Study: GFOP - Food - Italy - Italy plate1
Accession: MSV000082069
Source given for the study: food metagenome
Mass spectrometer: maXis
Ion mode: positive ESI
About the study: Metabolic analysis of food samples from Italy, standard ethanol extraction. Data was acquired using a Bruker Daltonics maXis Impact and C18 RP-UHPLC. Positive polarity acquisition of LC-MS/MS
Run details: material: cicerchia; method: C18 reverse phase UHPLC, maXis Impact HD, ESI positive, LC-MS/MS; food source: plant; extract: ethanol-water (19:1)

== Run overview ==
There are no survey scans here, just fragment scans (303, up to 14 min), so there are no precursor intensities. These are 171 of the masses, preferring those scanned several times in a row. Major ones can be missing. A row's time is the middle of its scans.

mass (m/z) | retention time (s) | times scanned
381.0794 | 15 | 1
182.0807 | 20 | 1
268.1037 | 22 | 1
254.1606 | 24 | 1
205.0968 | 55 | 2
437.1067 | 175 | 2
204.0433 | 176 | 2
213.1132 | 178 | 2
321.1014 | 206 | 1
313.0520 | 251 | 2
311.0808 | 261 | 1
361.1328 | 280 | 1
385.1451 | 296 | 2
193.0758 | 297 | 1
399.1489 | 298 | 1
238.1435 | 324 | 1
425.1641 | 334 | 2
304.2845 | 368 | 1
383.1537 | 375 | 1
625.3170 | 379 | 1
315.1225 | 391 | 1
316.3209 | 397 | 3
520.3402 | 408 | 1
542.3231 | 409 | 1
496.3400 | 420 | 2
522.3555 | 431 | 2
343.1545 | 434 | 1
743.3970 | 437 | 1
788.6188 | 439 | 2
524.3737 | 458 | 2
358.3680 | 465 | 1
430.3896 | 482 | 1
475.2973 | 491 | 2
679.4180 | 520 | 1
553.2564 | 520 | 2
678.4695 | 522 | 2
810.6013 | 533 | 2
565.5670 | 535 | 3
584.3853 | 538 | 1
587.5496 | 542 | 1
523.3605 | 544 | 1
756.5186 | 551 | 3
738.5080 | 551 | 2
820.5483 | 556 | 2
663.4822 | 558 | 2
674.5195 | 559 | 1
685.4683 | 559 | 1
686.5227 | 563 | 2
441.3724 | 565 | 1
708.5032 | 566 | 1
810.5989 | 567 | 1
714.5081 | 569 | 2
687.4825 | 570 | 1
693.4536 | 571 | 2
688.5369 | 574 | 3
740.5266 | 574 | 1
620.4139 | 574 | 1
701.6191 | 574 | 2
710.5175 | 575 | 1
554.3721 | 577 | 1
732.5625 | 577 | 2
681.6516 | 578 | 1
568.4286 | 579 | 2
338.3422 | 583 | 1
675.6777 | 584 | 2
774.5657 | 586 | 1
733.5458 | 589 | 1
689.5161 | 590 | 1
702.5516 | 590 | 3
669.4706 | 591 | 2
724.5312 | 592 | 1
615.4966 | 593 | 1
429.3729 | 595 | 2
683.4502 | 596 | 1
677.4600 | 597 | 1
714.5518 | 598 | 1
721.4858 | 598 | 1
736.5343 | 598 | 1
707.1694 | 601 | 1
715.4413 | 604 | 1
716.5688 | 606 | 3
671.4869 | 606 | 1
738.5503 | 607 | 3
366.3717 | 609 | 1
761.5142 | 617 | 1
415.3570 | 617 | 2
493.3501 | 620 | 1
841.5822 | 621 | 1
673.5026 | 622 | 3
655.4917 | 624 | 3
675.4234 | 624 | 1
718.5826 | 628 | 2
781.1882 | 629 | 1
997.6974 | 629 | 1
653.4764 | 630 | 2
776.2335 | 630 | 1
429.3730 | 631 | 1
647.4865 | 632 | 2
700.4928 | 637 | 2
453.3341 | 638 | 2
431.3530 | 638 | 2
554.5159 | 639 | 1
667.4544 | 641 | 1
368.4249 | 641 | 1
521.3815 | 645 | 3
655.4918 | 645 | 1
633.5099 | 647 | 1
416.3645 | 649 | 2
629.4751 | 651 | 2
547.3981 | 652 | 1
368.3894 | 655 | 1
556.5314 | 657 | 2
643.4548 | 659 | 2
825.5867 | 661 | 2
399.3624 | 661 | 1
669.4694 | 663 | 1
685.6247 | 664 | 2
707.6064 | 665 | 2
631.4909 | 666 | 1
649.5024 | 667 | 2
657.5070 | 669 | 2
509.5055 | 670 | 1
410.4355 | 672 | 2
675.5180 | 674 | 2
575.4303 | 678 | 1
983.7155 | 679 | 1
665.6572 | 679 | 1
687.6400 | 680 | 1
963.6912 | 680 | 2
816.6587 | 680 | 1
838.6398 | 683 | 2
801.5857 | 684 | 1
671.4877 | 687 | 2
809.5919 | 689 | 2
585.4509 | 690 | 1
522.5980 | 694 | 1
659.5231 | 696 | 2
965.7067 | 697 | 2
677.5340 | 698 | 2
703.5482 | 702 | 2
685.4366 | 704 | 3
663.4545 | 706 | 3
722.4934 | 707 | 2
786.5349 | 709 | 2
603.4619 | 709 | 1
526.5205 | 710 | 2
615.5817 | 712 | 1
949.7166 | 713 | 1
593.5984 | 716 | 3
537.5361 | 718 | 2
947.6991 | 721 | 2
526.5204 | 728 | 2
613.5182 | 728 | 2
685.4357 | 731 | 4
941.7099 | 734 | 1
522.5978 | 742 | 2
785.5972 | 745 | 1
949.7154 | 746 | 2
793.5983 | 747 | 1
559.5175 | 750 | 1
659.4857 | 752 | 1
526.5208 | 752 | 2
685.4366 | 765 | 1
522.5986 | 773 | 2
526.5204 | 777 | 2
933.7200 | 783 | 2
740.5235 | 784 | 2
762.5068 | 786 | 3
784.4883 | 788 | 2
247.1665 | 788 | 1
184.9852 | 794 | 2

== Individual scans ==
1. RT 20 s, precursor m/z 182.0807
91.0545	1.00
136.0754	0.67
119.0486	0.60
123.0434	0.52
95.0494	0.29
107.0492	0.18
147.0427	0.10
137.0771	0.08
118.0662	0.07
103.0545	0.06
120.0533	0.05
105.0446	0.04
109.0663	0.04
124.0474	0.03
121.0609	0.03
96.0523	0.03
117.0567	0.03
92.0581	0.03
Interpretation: Level 2: Tyrosine | C9H11NO3 | [M+H]+ | NC(Cc1ccc(O)cc1)C(=O)O. (Carboxylic acids and derivatives).
Peak assignments: 91.0545 C7H7+ benzyl/tropylium; 95.0494 C6H7O+ (*c1ccc(O)cc1); 103.0545 C8H7+; 107.0492 C7H7O+ hydroxybenzyl; 119.0486 C8H7O+; 123.0434 C7H7O2+; 136.0754 C8H10NO+ tyrosine immonium

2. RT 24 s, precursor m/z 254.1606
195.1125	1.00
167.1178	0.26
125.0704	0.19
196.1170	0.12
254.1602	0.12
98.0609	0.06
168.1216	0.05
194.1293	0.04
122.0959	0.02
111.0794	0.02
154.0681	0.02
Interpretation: Tentatively Verpacamide A, NC(N)=NCCCC1NC(=O)C2CCCN2C1=O or a related isomer (C11H19N5O2, [M+H]+). Class: Carboxylic acids and derivatives.
Peak assignments: 98.0609 C5H8NO+; 125.0704 C6H9N2O+; 167.1178 C9H15N2O+; 194.1293 C10H16N3O+; 195.1125 C10H15N2O2+; 254.1602 C11H20N5O2+ precursor

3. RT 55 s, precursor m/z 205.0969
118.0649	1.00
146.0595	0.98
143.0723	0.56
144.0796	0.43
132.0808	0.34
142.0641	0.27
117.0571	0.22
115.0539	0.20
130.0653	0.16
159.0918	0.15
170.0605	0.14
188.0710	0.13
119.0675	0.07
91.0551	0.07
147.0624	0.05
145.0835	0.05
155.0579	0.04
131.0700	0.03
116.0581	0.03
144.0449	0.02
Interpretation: Putatively Tryptophan (C11H12N2O2, [M+H]+): NC(Cc1c[nH]c2ccccc12)C(=O)O.
Peak assignments: 91.0551 C7H7+; 115.0539 C9H7+; 117.0571 C8H7N+•; 118.0649 C8H8N+ (*c1c[nH]c2ccccc12); 130.0653 C9H8N+ indolylmethyl (quinolinium); 132.0808 C9H10N+ (*Cc1c[nH]c2ccccc12); 142.0641 C10H8N+; 143.0723 C10H9N+•; 146.0595 C9H8NO+; 159.0918 C10H11N2+ tryptophan immonium; 170.0605 C11H8NO+; 188.0710 C11H10NO2+

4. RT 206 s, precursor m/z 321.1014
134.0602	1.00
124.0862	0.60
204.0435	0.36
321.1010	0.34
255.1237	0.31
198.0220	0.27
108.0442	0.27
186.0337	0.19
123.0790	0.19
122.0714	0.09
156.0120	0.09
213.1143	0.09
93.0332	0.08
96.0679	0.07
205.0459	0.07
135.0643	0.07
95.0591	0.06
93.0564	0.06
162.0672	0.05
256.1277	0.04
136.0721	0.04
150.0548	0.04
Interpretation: Neutral formula C14H16N4O3S ([M+H]+); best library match N4-Acetylsulfamethazine, SMILES S(=O)(=O)(Nc1nc(C)cc(C)n1)c1ccc(NC(C)=O)cc1. No standard was run, so an isomer is possible.
Peak assignments: 93.0332 C6H5O+; 108.0442 C6H6NO+; 122.0714 C6H8N3+ (*Nc1nc(C)cc(C)n1); 123.0790 C6H9N3+•; 124.0862 C6H10N3+ (*Nc1nc(C)cc(C)n1); 134.0602 C8H8NO+ (*c1ccc(NC(C)=O)cc1); 136.0721 C3H10N3O3+; 150.0548 C8H8NO2+; 156.0120 C6H6NO2S+; 186.0337 C6H8N3O2S+ (*S(=O)(=O)Nc1nc(C)cc(C)n1); 198.0220 C8H8NO3S+ (*S(=O)(=O)c1ccc(NC(C)=O)cc1); 204.0435 C6H10N3O3S+; 213.1143 C12H13N4+; 255.1237 C14H15N4O+; 321.1010 C14H17N4O3S+ precursor

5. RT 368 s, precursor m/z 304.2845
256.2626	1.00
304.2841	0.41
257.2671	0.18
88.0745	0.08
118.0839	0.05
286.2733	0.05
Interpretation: Tentatively N,N-bis(2-hydroxyethyl)tridecan-1-amine oxide, CCCCCCCCCCCCC[N+]([O-])(CCO)CCO or a related isomer (C17H37NO3, [M+H]+).
Peak assignments: 256.2626 C16H34NO+; 286.2733 C17H36NO2+; 304.2841 C17H38NO3+ precursor

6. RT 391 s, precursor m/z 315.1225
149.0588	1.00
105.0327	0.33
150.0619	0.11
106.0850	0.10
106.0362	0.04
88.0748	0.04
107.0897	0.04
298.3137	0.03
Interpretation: [M+H]+ of C18H18O5, probably Diethylene glycol dibenzoate, O=C(OCCOCCOC(=O)c1ccccc1)c1ccccc1.
Structure candidates for C18H18O5 [M+H]+, most likely first: Diethylene glycol dibenzoate, O=C(OCCOCCOC(=O)c1ccccc1)c1ccccc1 0.83; other 0.17
Peak assignments: 105.0327 C7H5O+ benzoyl; 149.0588 C9H9O2+ (*CCOC(=O)c1ccccc1)

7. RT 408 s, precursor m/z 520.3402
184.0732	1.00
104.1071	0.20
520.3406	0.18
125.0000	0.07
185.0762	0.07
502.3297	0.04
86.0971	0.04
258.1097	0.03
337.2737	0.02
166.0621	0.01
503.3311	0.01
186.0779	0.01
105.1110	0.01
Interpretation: [M+H]+ of LPC 18:2, C26H50NO7P (rule-based lipid annotation).
Peak assignments: 104.1071 C5H14NO+; 125.0000 C2H6O4P+; 184.0732 C5H15NO4P+; 502.3297 C26H49NO6P+; 520.3406 C26H51NO7P+ precursor

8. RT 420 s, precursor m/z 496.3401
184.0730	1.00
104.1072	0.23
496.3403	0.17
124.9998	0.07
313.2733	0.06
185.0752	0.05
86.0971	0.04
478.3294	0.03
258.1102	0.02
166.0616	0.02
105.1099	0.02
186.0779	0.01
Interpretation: [M+H]+ of LPC 16:0, C24H50NO7P (rule-based lipid annotation).
Peak assignments: 104.1072 C5H14NO+; 124.9998 C2H6O4P+; 184.0730 C5H15NO4P+; 313.2733 C19H37O3+; 496.3403 C24H51NO7P+ precursor

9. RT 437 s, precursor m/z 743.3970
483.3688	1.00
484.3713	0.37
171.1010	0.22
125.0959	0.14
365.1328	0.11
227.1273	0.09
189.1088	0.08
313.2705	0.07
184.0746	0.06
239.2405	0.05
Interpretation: A weak lead: PI 25:1;O2, C34H63O15P, [M+H]+.
Peak assignments: 125.0959 C8H13O+; 171.1010 C9H15O3+; 227.1273 C12H19O4+; 483.3688 C28H51O6+

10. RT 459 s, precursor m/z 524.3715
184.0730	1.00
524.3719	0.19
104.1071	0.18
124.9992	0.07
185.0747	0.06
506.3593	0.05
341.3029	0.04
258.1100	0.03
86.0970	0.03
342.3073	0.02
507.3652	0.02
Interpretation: lysophosphatidylcholine; LPC 18:0; C26H54NO7P; [M+H]+. The spectrum gives chain length, not branching or attachment site.
Peak assignments: 104.1071 C5H14NO+; 124.9992 C2H6O4P+; 184.0730 C5H15NO4P+; 506.3593 C26H53NO6P+; 524.3719 C26H55NO7P+ precursor

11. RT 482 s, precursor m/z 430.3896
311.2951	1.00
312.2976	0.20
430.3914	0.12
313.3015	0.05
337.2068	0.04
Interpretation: Tentatively bis(2-hydroxyethyl)-methyl-(2-octadecanoyloxyethyl)azanium, CCCCCCCCCCCCCCCCCC(=O)OCC[N+](C)(CCO)CCO or a related isomer (C25H52NO4, [M]+).
Peak assignments: 311.2951 C20H39O2+; 430.3914 C25H52NO4+ precursor

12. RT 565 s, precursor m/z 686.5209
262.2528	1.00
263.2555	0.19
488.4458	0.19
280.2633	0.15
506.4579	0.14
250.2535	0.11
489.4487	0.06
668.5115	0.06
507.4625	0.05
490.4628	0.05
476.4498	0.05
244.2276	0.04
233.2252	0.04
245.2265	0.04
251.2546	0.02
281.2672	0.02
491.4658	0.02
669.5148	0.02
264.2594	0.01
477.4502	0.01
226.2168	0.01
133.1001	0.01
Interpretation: A weak lead: HexCer 32:2;O3, C38H71NO9, [M+H]+.
Peak assignments: 244.2276 C14H30NO2+; 250.2535 C17H32N+; 262.2528 C18H32N+; 280.2633 C18H34NO+; 488.4458 C32H58NO2+; 490.4628 C32H60NO2+; 506.4579 C32H60NO3+; 668.5115 C38H70NO8+

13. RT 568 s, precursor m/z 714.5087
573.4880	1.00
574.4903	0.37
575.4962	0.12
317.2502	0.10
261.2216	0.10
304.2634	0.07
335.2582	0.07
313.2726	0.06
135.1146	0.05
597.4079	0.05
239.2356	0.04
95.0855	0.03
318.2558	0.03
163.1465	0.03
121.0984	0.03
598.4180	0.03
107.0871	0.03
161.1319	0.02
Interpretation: Lipid: PE 34:3 (C39H72NO8P, [M+H]+). Sum composition; the individual chains are not resolved.
Peak assignments: 239.2356 C16H31O+; 261.2216 C18H29O+; 304.2634 C20H34NO+; 313.2726 C19H37O3+; 335.2582 C21H35O3+; 573.4880 C37H65O4+; 597.4079 C37H58O4P+

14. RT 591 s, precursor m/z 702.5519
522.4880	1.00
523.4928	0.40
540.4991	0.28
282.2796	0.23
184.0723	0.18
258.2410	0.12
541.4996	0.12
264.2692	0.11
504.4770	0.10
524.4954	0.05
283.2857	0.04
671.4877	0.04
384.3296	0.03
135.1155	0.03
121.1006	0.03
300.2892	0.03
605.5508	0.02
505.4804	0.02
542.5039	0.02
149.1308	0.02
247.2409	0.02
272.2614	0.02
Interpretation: A weak lead: HexCer 33:1;O3, C39H75NO9, [M+H]+.
Peak assignments: 258.2410 C15H32NO2+; 264.2692 C18H34N+; 282.2796 C18H36NO+; 504.4770 C33H62NO2+; 522.4880 C33H64NO3+; 540.4991 C33H66NO4+

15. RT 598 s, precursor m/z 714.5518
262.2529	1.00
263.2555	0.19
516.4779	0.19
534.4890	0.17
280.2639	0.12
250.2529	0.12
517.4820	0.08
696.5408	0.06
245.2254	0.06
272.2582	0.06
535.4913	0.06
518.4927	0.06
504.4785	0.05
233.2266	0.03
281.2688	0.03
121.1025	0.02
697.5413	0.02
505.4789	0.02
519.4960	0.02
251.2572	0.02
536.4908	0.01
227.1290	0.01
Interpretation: A weak lead: HexCer 34:2;O3, C40H75NO9, [M+H]+.
Peak assignments: 245.2254 C18H29+; 250.2529 C17H32N+; 262.2529 C18H32N+; 272.2582 C16H34NO2+; 280.2639 C18H34NO+; 504.4785 C33H62NO2+; 516.4779 C34H62NO2+; 518.4927 C34H64NO2+; 534.4890 C34H64NO3+; 696.5408 C40H74NO8+

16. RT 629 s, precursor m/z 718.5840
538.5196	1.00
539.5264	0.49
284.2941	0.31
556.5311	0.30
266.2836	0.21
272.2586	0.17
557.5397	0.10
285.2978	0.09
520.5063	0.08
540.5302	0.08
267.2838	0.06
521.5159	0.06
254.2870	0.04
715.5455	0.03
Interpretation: Probably HexCer 34:0;O3, C40H79NO9, as [M+H]+.
Peak assignments: 266.2836 C18H36N+; 272.2586 C16H34NO2+; 284.2941 C18H38NO+; 520.5063 C34H66NO2+; 538.5196 C34H68NO3+; 556.5311 C34H70NO4+

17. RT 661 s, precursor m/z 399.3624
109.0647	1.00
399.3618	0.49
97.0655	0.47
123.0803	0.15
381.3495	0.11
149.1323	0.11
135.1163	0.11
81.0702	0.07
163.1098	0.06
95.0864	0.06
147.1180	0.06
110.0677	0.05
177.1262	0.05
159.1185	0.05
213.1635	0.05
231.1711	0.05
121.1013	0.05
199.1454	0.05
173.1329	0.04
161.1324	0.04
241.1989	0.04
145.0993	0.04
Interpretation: Tentatively campest-4-en-3-one, CC(C)C(C)CCC(C)C1CCC2C3CCC4=CC(=O)CCC4(C)C3CCC12C (C28H46O, [M+H]+).
Structure candidates for C28H46O [M+H]+, most likely first: campest-4-en-3-one, CC(C)C(C)CCC(C)C1CCC2C3CCC4=CC(=O)CCC4(C)C3CCC12C 0.69; CCC(C)CCCC(C)C1CCC2C3CCC4=CC(=O)CCC4(C)C3CCC12C 0.03; other 0.28
Peak assignments: 81.0702 C6H9+; 97.0655 C6H9O+; 109.0647 C7H9O+; 121.1013 C9H13+; 123.0803 C8H11O+; 135.1163 C10H15+; 149.1323 C11H17+; 161.1324 C12H17+; 173.1329 C13H17+; 177.1262 C12H17O+; 213.1635 C16H21+; 381.3495 C28H45+; 399.3618 C28H47O+ precursor

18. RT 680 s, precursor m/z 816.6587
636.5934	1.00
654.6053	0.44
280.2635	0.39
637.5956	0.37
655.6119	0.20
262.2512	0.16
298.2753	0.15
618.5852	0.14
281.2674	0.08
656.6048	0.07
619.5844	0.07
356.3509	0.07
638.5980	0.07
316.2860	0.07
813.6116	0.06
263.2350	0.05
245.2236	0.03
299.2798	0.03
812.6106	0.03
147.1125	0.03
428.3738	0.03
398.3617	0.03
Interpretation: A weak lead: HexCer 40:1;O4, C46H89NO10, [M+H]+.
Peak assignments: 262.2512 C18H32N+; 263.2350 C18H31O+; 280.2635 C18H34NO+; 298.2753 C18H36NO2+; 316.2860 C18H38NO3+; 356.3509 C22H46NO2+; 636.5934 C40H78NO4+; 654.6053 C40H80NO5+

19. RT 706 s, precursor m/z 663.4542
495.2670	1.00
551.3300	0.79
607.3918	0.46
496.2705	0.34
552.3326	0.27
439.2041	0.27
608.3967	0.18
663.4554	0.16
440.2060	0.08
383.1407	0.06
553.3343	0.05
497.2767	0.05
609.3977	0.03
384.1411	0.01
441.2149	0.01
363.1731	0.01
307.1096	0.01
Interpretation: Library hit: Tris(2,4-di-tert-butylphenyl)phosphate; C42H63O4P; [M+H]+; CC(C)(C)c1ccc(OP(=O)(Oc2ccc(C(C)(C)C)cc2C(C)(C)C)Oc2ccc(C(C)(C)C)cc2C(C)(C)C)c(C(C)(C)C)c1.
Peak assignments: 383.1407 C22H24O4P+; 439.2041 C26H32O4P+; 495.2670 C30H40O4P+; 551.3300 C34H48O4P+; 607.3918 C38H56O4P+; 663.4554 C42H64O4P+ precursor

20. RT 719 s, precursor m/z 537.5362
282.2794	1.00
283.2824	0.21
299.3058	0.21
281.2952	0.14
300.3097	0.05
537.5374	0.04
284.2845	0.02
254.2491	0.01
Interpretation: Tentatively N-[2-(hexadecanoylamino)ethyl]hexadecanamide, CCCCCCCCCCCCCCCC(=O)NCCNC(=O)CCCCCCCCCCCCCCC or a related isomer (C34H68N2O2, [M+H]+). Class: Fatty Acyls.
Peak assignments: 281.2952 C18H37N2+; 282.2794 C18H36NO+; 299.3058 C18H39N2O+; 537.5374 C34H69N2O2+ precursor

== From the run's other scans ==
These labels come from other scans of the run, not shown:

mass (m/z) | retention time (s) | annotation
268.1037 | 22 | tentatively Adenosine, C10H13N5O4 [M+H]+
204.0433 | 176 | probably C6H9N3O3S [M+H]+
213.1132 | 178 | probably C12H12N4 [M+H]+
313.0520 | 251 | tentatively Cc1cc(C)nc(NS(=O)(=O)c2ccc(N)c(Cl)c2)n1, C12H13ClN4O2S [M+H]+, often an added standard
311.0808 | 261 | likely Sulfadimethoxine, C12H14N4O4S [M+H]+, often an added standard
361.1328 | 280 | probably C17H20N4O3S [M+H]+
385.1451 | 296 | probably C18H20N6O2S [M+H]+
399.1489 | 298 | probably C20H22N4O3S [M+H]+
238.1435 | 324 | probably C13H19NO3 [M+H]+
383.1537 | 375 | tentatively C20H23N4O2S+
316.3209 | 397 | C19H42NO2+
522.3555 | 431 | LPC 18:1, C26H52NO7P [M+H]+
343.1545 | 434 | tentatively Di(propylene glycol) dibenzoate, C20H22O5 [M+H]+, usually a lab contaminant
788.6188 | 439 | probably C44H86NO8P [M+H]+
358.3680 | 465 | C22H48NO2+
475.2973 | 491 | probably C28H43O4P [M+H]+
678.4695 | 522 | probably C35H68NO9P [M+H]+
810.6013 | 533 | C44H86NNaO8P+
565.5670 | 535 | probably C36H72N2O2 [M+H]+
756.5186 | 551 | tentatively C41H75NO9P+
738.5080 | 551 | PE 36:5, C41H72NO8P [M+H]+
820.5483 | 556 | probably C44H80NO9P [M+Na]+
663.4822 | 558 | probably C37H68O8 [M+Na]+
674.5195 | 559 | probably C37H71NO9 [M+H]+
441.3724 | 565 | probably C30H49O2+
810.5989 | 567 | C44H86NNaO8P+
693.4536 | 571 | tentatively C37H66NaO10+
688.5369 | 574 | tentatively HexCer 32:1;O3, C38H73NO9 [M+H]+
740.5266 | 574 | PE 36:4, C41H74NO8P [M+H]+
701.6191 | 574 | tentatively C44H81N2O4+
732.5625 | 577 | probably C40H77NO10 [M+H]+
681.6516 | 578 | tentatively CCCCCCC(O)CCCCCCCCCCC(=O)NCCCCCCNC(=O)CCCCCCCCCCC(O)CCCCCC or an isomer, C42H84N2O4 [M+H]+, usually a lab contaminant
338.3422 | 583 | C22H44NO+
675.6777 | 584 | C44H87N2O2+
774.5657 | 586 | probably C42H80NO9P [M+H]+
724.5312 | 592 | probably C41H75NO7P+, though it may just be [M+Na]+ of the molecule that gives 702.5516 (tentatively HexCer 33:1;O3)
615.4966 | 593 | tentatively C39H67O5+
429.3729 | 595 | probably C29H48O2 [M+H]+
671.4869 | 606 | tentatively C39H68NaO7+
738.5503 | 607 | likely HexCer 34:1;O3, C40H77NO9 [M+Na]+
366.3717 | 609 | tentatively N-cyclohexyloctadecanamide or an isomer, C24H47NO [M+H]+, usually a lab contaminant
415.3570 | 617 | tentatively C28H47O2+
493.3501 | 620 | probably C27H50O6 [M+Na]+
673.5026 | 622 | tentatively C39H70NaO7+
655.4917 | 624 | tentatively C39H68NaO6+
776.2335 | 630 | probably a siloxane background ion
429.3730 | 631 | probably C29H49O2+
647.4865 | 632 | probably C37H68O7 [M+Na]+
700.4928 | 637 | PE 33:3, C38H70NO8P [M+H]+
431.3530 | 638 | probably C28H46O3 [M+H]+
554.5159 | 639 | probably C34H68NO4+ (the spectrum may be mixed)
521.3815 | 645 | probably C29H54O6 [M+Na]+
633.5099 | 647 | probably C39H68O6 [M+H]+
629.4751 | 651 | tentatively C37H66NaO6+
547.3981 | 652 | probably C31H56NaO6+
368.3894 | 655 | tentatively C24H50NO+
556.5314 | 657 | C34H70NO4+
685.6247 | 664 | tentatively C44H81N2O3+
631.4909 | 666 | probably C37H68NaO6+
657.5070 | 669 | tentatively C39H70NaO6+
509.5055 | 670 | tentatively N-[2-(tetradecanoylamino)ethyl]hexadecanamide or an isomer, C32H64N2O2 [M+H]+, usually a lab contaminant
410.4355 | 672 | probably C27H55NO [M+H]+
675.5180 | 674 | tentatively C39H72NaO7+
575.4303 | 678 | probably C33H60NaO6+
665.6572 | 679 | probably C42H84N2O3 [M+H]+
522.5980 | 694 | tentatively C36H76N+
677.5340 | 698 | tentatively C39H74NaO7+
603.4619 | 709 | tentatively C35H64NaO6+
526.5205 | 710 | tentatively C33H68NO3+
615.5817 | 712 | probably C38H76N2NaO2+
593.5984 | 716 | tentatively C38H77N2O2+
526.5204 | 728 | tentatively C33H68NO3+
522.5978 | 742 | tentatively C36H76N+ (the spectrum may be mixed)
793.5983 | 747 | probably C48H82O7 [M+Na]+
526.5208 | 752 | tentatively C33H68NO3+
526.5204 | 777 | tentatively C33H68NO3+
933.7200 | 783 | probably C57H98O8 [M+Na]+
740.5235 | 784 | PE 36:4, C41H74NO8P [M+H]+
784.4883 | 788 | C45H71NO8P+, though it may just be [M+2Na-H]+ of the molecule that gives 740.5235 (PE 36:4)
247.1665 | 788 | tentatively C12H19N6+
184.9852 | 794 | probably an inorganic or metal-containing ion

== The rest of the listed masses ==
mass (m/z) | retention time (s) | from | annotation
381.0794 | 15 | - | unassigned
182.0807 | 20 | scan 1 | putatively Tyrosine, C9H11NO3 [M+H]+
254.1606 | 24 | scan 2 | tentatively Verpacamide A or an isomer, C11H19N5O2 [M+H]+
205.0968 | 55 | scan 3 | putatively Tryptophan, C11H12N2O2 [M+H]+
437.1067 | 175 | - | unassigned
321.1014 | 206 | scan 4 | putatively N4-Acetylsulfamethazine, C14H16N4O3S [M+H]+
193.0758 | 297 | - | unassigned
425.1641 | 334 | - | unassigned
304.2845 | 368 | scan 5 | tentatively N,N-bis(2-hydroxyethyl)tridecan-1-amine oxide or an isomer, C17H37NO3 [M+H]+, usually a lab contaminant
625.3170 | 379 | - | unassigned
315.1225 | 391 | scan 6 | likely Diethylene glycol dibenzoate, C18H18O5 [M+H]+, usually a lab contaminant
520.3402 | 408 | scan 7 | LPC 18:2, C26H50NO7P [M+H]+
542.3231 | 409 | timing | probably [M+Na]+ of the molecule that gives 520.3402 (LPC 18:2)
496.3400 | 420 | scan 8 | LPC 16:0, C24H50NO7P [M+H]+
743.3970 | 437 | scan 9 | tentatively PI 25:1;O2, C34H63O15P [M+H]+
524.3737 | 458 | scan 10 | LPC 18:0, C26H54NO7P [M+H]+
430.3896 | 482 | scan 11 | tentatively bis(2-hydroxyethyl)-methyl-(2-octadecanoyloxyethyl)azanium or an isomer, C25H52NO4 [M]+, usually a lab contaminant
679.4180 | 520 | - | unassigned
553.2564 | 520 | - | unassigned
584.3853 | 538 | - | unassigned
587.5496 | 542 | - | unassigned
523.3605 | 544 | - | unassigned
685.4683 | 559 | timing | probably [M+2Na-H]+ of the molecule that gives 663.4822 (C37H68O8)
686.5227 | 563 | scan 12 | tentatively HexCer 32:2;O3, C38H71NO9 [M+H]+
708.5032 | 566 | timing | probably [M+Na]+ of the molecule that gives 686.5227 (tentatively HexCer 32:2;O3)
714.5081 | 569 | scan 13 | PE 34:3, C39H72NO8P [M+H]+
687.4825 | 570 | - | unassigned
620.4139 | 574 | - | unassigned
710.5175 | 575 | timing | probably [M+Na]+ of the molecule that gives 688.5369 (tentatively HexCer 32:1;O3)
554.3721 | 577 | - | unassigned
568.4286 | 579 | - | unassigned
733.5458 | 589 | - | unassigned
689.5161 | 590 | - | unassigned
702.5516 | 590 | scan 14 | tentatively HexCer 33:1;O3, C39H75NO9 [M+H]+
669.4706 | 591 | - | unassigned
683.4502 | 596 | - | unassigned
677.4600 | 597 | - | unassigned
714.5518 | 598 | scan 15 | tentatively HexCer 34:2;O3, C40H75NO9 [M+H]+
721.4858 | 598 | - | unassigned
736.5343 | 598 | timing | probably [M+Na]+ of the molecule that gives 714.5518 (tentatively HexCer 34:2;O3)
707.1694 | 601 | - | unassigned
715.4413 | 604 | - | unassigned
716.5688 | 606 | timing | probably [M+H]+ of the molecule that gives 738.5503 (likely HexCer 34:1;O3)
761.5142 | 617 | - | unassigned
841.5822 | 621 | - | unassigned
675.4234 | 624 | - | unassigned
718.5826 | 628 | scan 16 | likely HexCer 34:0;O3, C40H79NO9 [M+H]+
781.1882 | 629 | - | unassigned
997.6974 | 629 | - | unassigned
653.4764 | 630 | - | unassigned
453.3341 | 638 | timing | probably [M+Na]+ of the molecule that gives 431.3530 (C28H46O3)
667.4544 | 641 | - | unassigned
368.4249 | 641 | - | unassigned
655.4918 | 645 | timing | probably [M+Na]+ of the molecule that gives 633.5099 (C39H68O6)
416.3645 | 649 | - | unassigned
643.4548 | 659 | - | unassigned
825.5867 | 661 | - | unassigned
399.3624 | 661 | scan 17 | tentatively campest-4-en-3-one, C28H46O [M+H]+
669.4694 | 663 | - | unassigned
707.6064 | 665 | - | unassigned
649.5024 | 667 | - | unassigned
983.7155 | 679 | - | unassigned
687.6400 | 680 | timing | probably [M+Na]+ of the molecule that gives 665.6572 (C42H84N2O3)
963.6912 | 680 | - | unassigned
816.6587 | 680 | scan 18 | tentatively HexCer 40:1;O4, C46H89NO10 [M+H]+
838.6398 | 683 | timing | probably [M+Na]+ of the molecule that gives 816.6587 (tentatively HexCer 40:1;O4)
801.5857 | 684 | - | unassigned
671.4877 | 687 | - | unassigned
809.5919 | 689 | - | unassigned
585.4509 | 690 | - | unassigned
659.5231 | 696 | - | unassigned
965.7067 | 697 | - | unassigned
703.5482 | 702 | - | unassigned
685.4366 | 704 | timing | probably [M+Na]+ of the molecule that gives 663.4545 (putatively Tris(2,4-di-tert-butylphenyl)phosphate), usually a lab contaminant
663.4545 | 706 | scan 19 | putatively Tris(2,4-di-tert-butylphenyl)phosphate, C42H63O4P [M+H]+, usually a lab contaminant
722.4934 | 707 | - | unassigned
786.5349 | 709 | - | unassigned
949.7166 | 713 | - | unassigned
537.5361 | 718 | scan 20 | tentatively N-[2-(hexadecanoylamino)ethyl]hexadecanamide or an isomer, C34H68N2O2 [M+H]+, usually a lab contaminant
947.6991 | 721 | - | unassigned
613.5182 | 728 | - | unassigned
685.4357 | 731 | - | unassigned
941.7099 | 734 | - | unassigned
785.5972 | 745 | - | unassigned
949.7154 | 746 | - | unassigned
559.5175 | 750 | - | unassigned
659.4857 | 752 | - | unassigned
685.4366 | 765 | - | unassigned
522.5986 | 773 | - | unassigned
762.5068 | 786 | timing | probably [M+Na]+ of the molecule that gives 740.5235 (PE 36:4)

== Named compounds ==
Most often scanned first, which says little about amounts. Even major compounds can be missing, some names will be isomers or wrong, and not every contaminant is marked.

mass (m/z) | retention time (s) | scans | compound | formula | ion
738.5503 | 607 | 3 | likely HexCer 34:1;O3 | C40H77NO9 | [M+Na]+
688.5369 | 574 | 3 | tentatively HexCer 32:1;O3 | C38H73NO9 | [M+H]+
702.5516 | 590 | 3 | tentatively HexCer 33:1;O3 | C39H75NO9 | [M+H]+
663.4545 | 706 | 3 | putatively Tris(2,4-di-tert-butylphenyl)phosphate, usually a lab contaminant | C42H63O4P | [M+H]+
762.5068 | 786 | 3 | PE 36:4 | C41H74NO8P | probably [M+Na]+
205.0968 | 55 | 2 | putatively Tryptophan | C11H12N2O2 | [M+H]+
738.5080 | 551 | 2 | PE 36:5 | C41H72NO8P | [M+H]+
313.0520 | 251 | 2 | tentatively Cc1cc(C)nc(NS(=O)(=O)c2ccc(N)c(Cl)c2)n1, often an added standard | C12H13ClN4O2S | [M+H]+
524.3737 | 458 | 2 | LPC 18:0 | C26H54NO7P | [M+H]+
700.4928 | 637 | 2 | PE 33:3 | C38H70NO8P | [M+H]+
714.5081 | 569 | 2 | PE 34:3 | C39H72NO8P | [M+H]+
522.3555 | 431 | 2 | LPC 18:1 | C26H52NO7P | [M+H]+
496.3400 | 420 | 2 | LPC 16:0 | C24H50NO7P | [M+H]+
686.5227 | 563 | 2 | tentatively HexCer 32:2;O3 | C38H71NO9 | [M+H]+
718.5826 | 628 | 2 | likely HexCer 34:0;O3 | C40H79NO9 | [M+H]+
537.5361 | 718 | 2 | tentatively N-[2-(hexadecanoylamino)ethyl]hexadecanamide or an isomer, usually a lab contaminant | C34H68N2O2 | [M+H]+
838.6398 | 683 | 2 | tentatively HexCer 40:1;O4 | C46H89NO10 | probably [M+Na]+
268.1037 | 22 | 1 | tentatively Adenosine | C10H13N5O4 | [M+H]+
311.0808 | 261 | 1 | likely Sulfadimethoxine, often an added standard | C12H14N4O4S | [M+H]+
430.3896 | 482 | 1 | tentatively bis(2-hydroxyethyl)-methyl-(2-octadecanoyloxyethyl)azanium or an isomer, usually a lab contaminant | C25H52NO4 | [M]+
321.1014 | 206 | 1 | putatively N4-Acetylsulfamethazine | C14H16N4O3S | [M+H]+
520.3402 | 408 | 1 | LPC 18:2 | C26H50NO7P | [M+H]+
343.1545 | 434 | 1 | tentatively Di(propylene glycol) dibenzoate, usually a lab contaminant | C20H22O5 | [M+H]+
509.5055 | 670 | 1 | tentatively N-[2-(tetradecanoylamino)ethyl]hexadecanamide or an isomer, usually a lab contaminant | C32H64N2O2 | [M+H]+
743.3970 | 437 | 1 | tentatively PI 25:1;O2 | C34H63O15P | [M+H]+
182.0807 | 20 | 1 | putatively Tyrosine | C9H11NO3 | [M+H]+
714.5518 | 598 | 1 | tentatively HexCer 34:2;O3 | C40H75NO9 | [M+H]+
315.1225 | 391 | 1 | likely Diethylene glycol dibenzoate, usually a lab contaminant | C18H18O5 | [M+H]+
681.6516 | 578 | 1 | tentatively CCCCCCC(O)CCCCCCCCCCC(=O)NCCCCCCNC(=O)CCCCCCCCCCC(O)CCCCCC or an isomer, usually a lab contaminant | C42H84N2O4 | [M+H]+
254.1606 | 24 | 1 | tentatively Verpacamide A or an isomer | C11H19N5O2 | [M+H]+
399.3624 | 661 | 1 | tentatively campest-4-en-3-one | C28H46O | [M+H]+
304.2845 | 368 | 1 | tentatively N,N-bis(2-hydroxyethyl)tridecan-1-amine oxide or an isomer, usually a lab contaminant | C17H37NO3 | [M+H]+
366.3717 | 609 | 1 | tentatively N-cyclohexyloctadecanamide or an isomer, usually a lab contaminant | C24H47NO | [M+H]+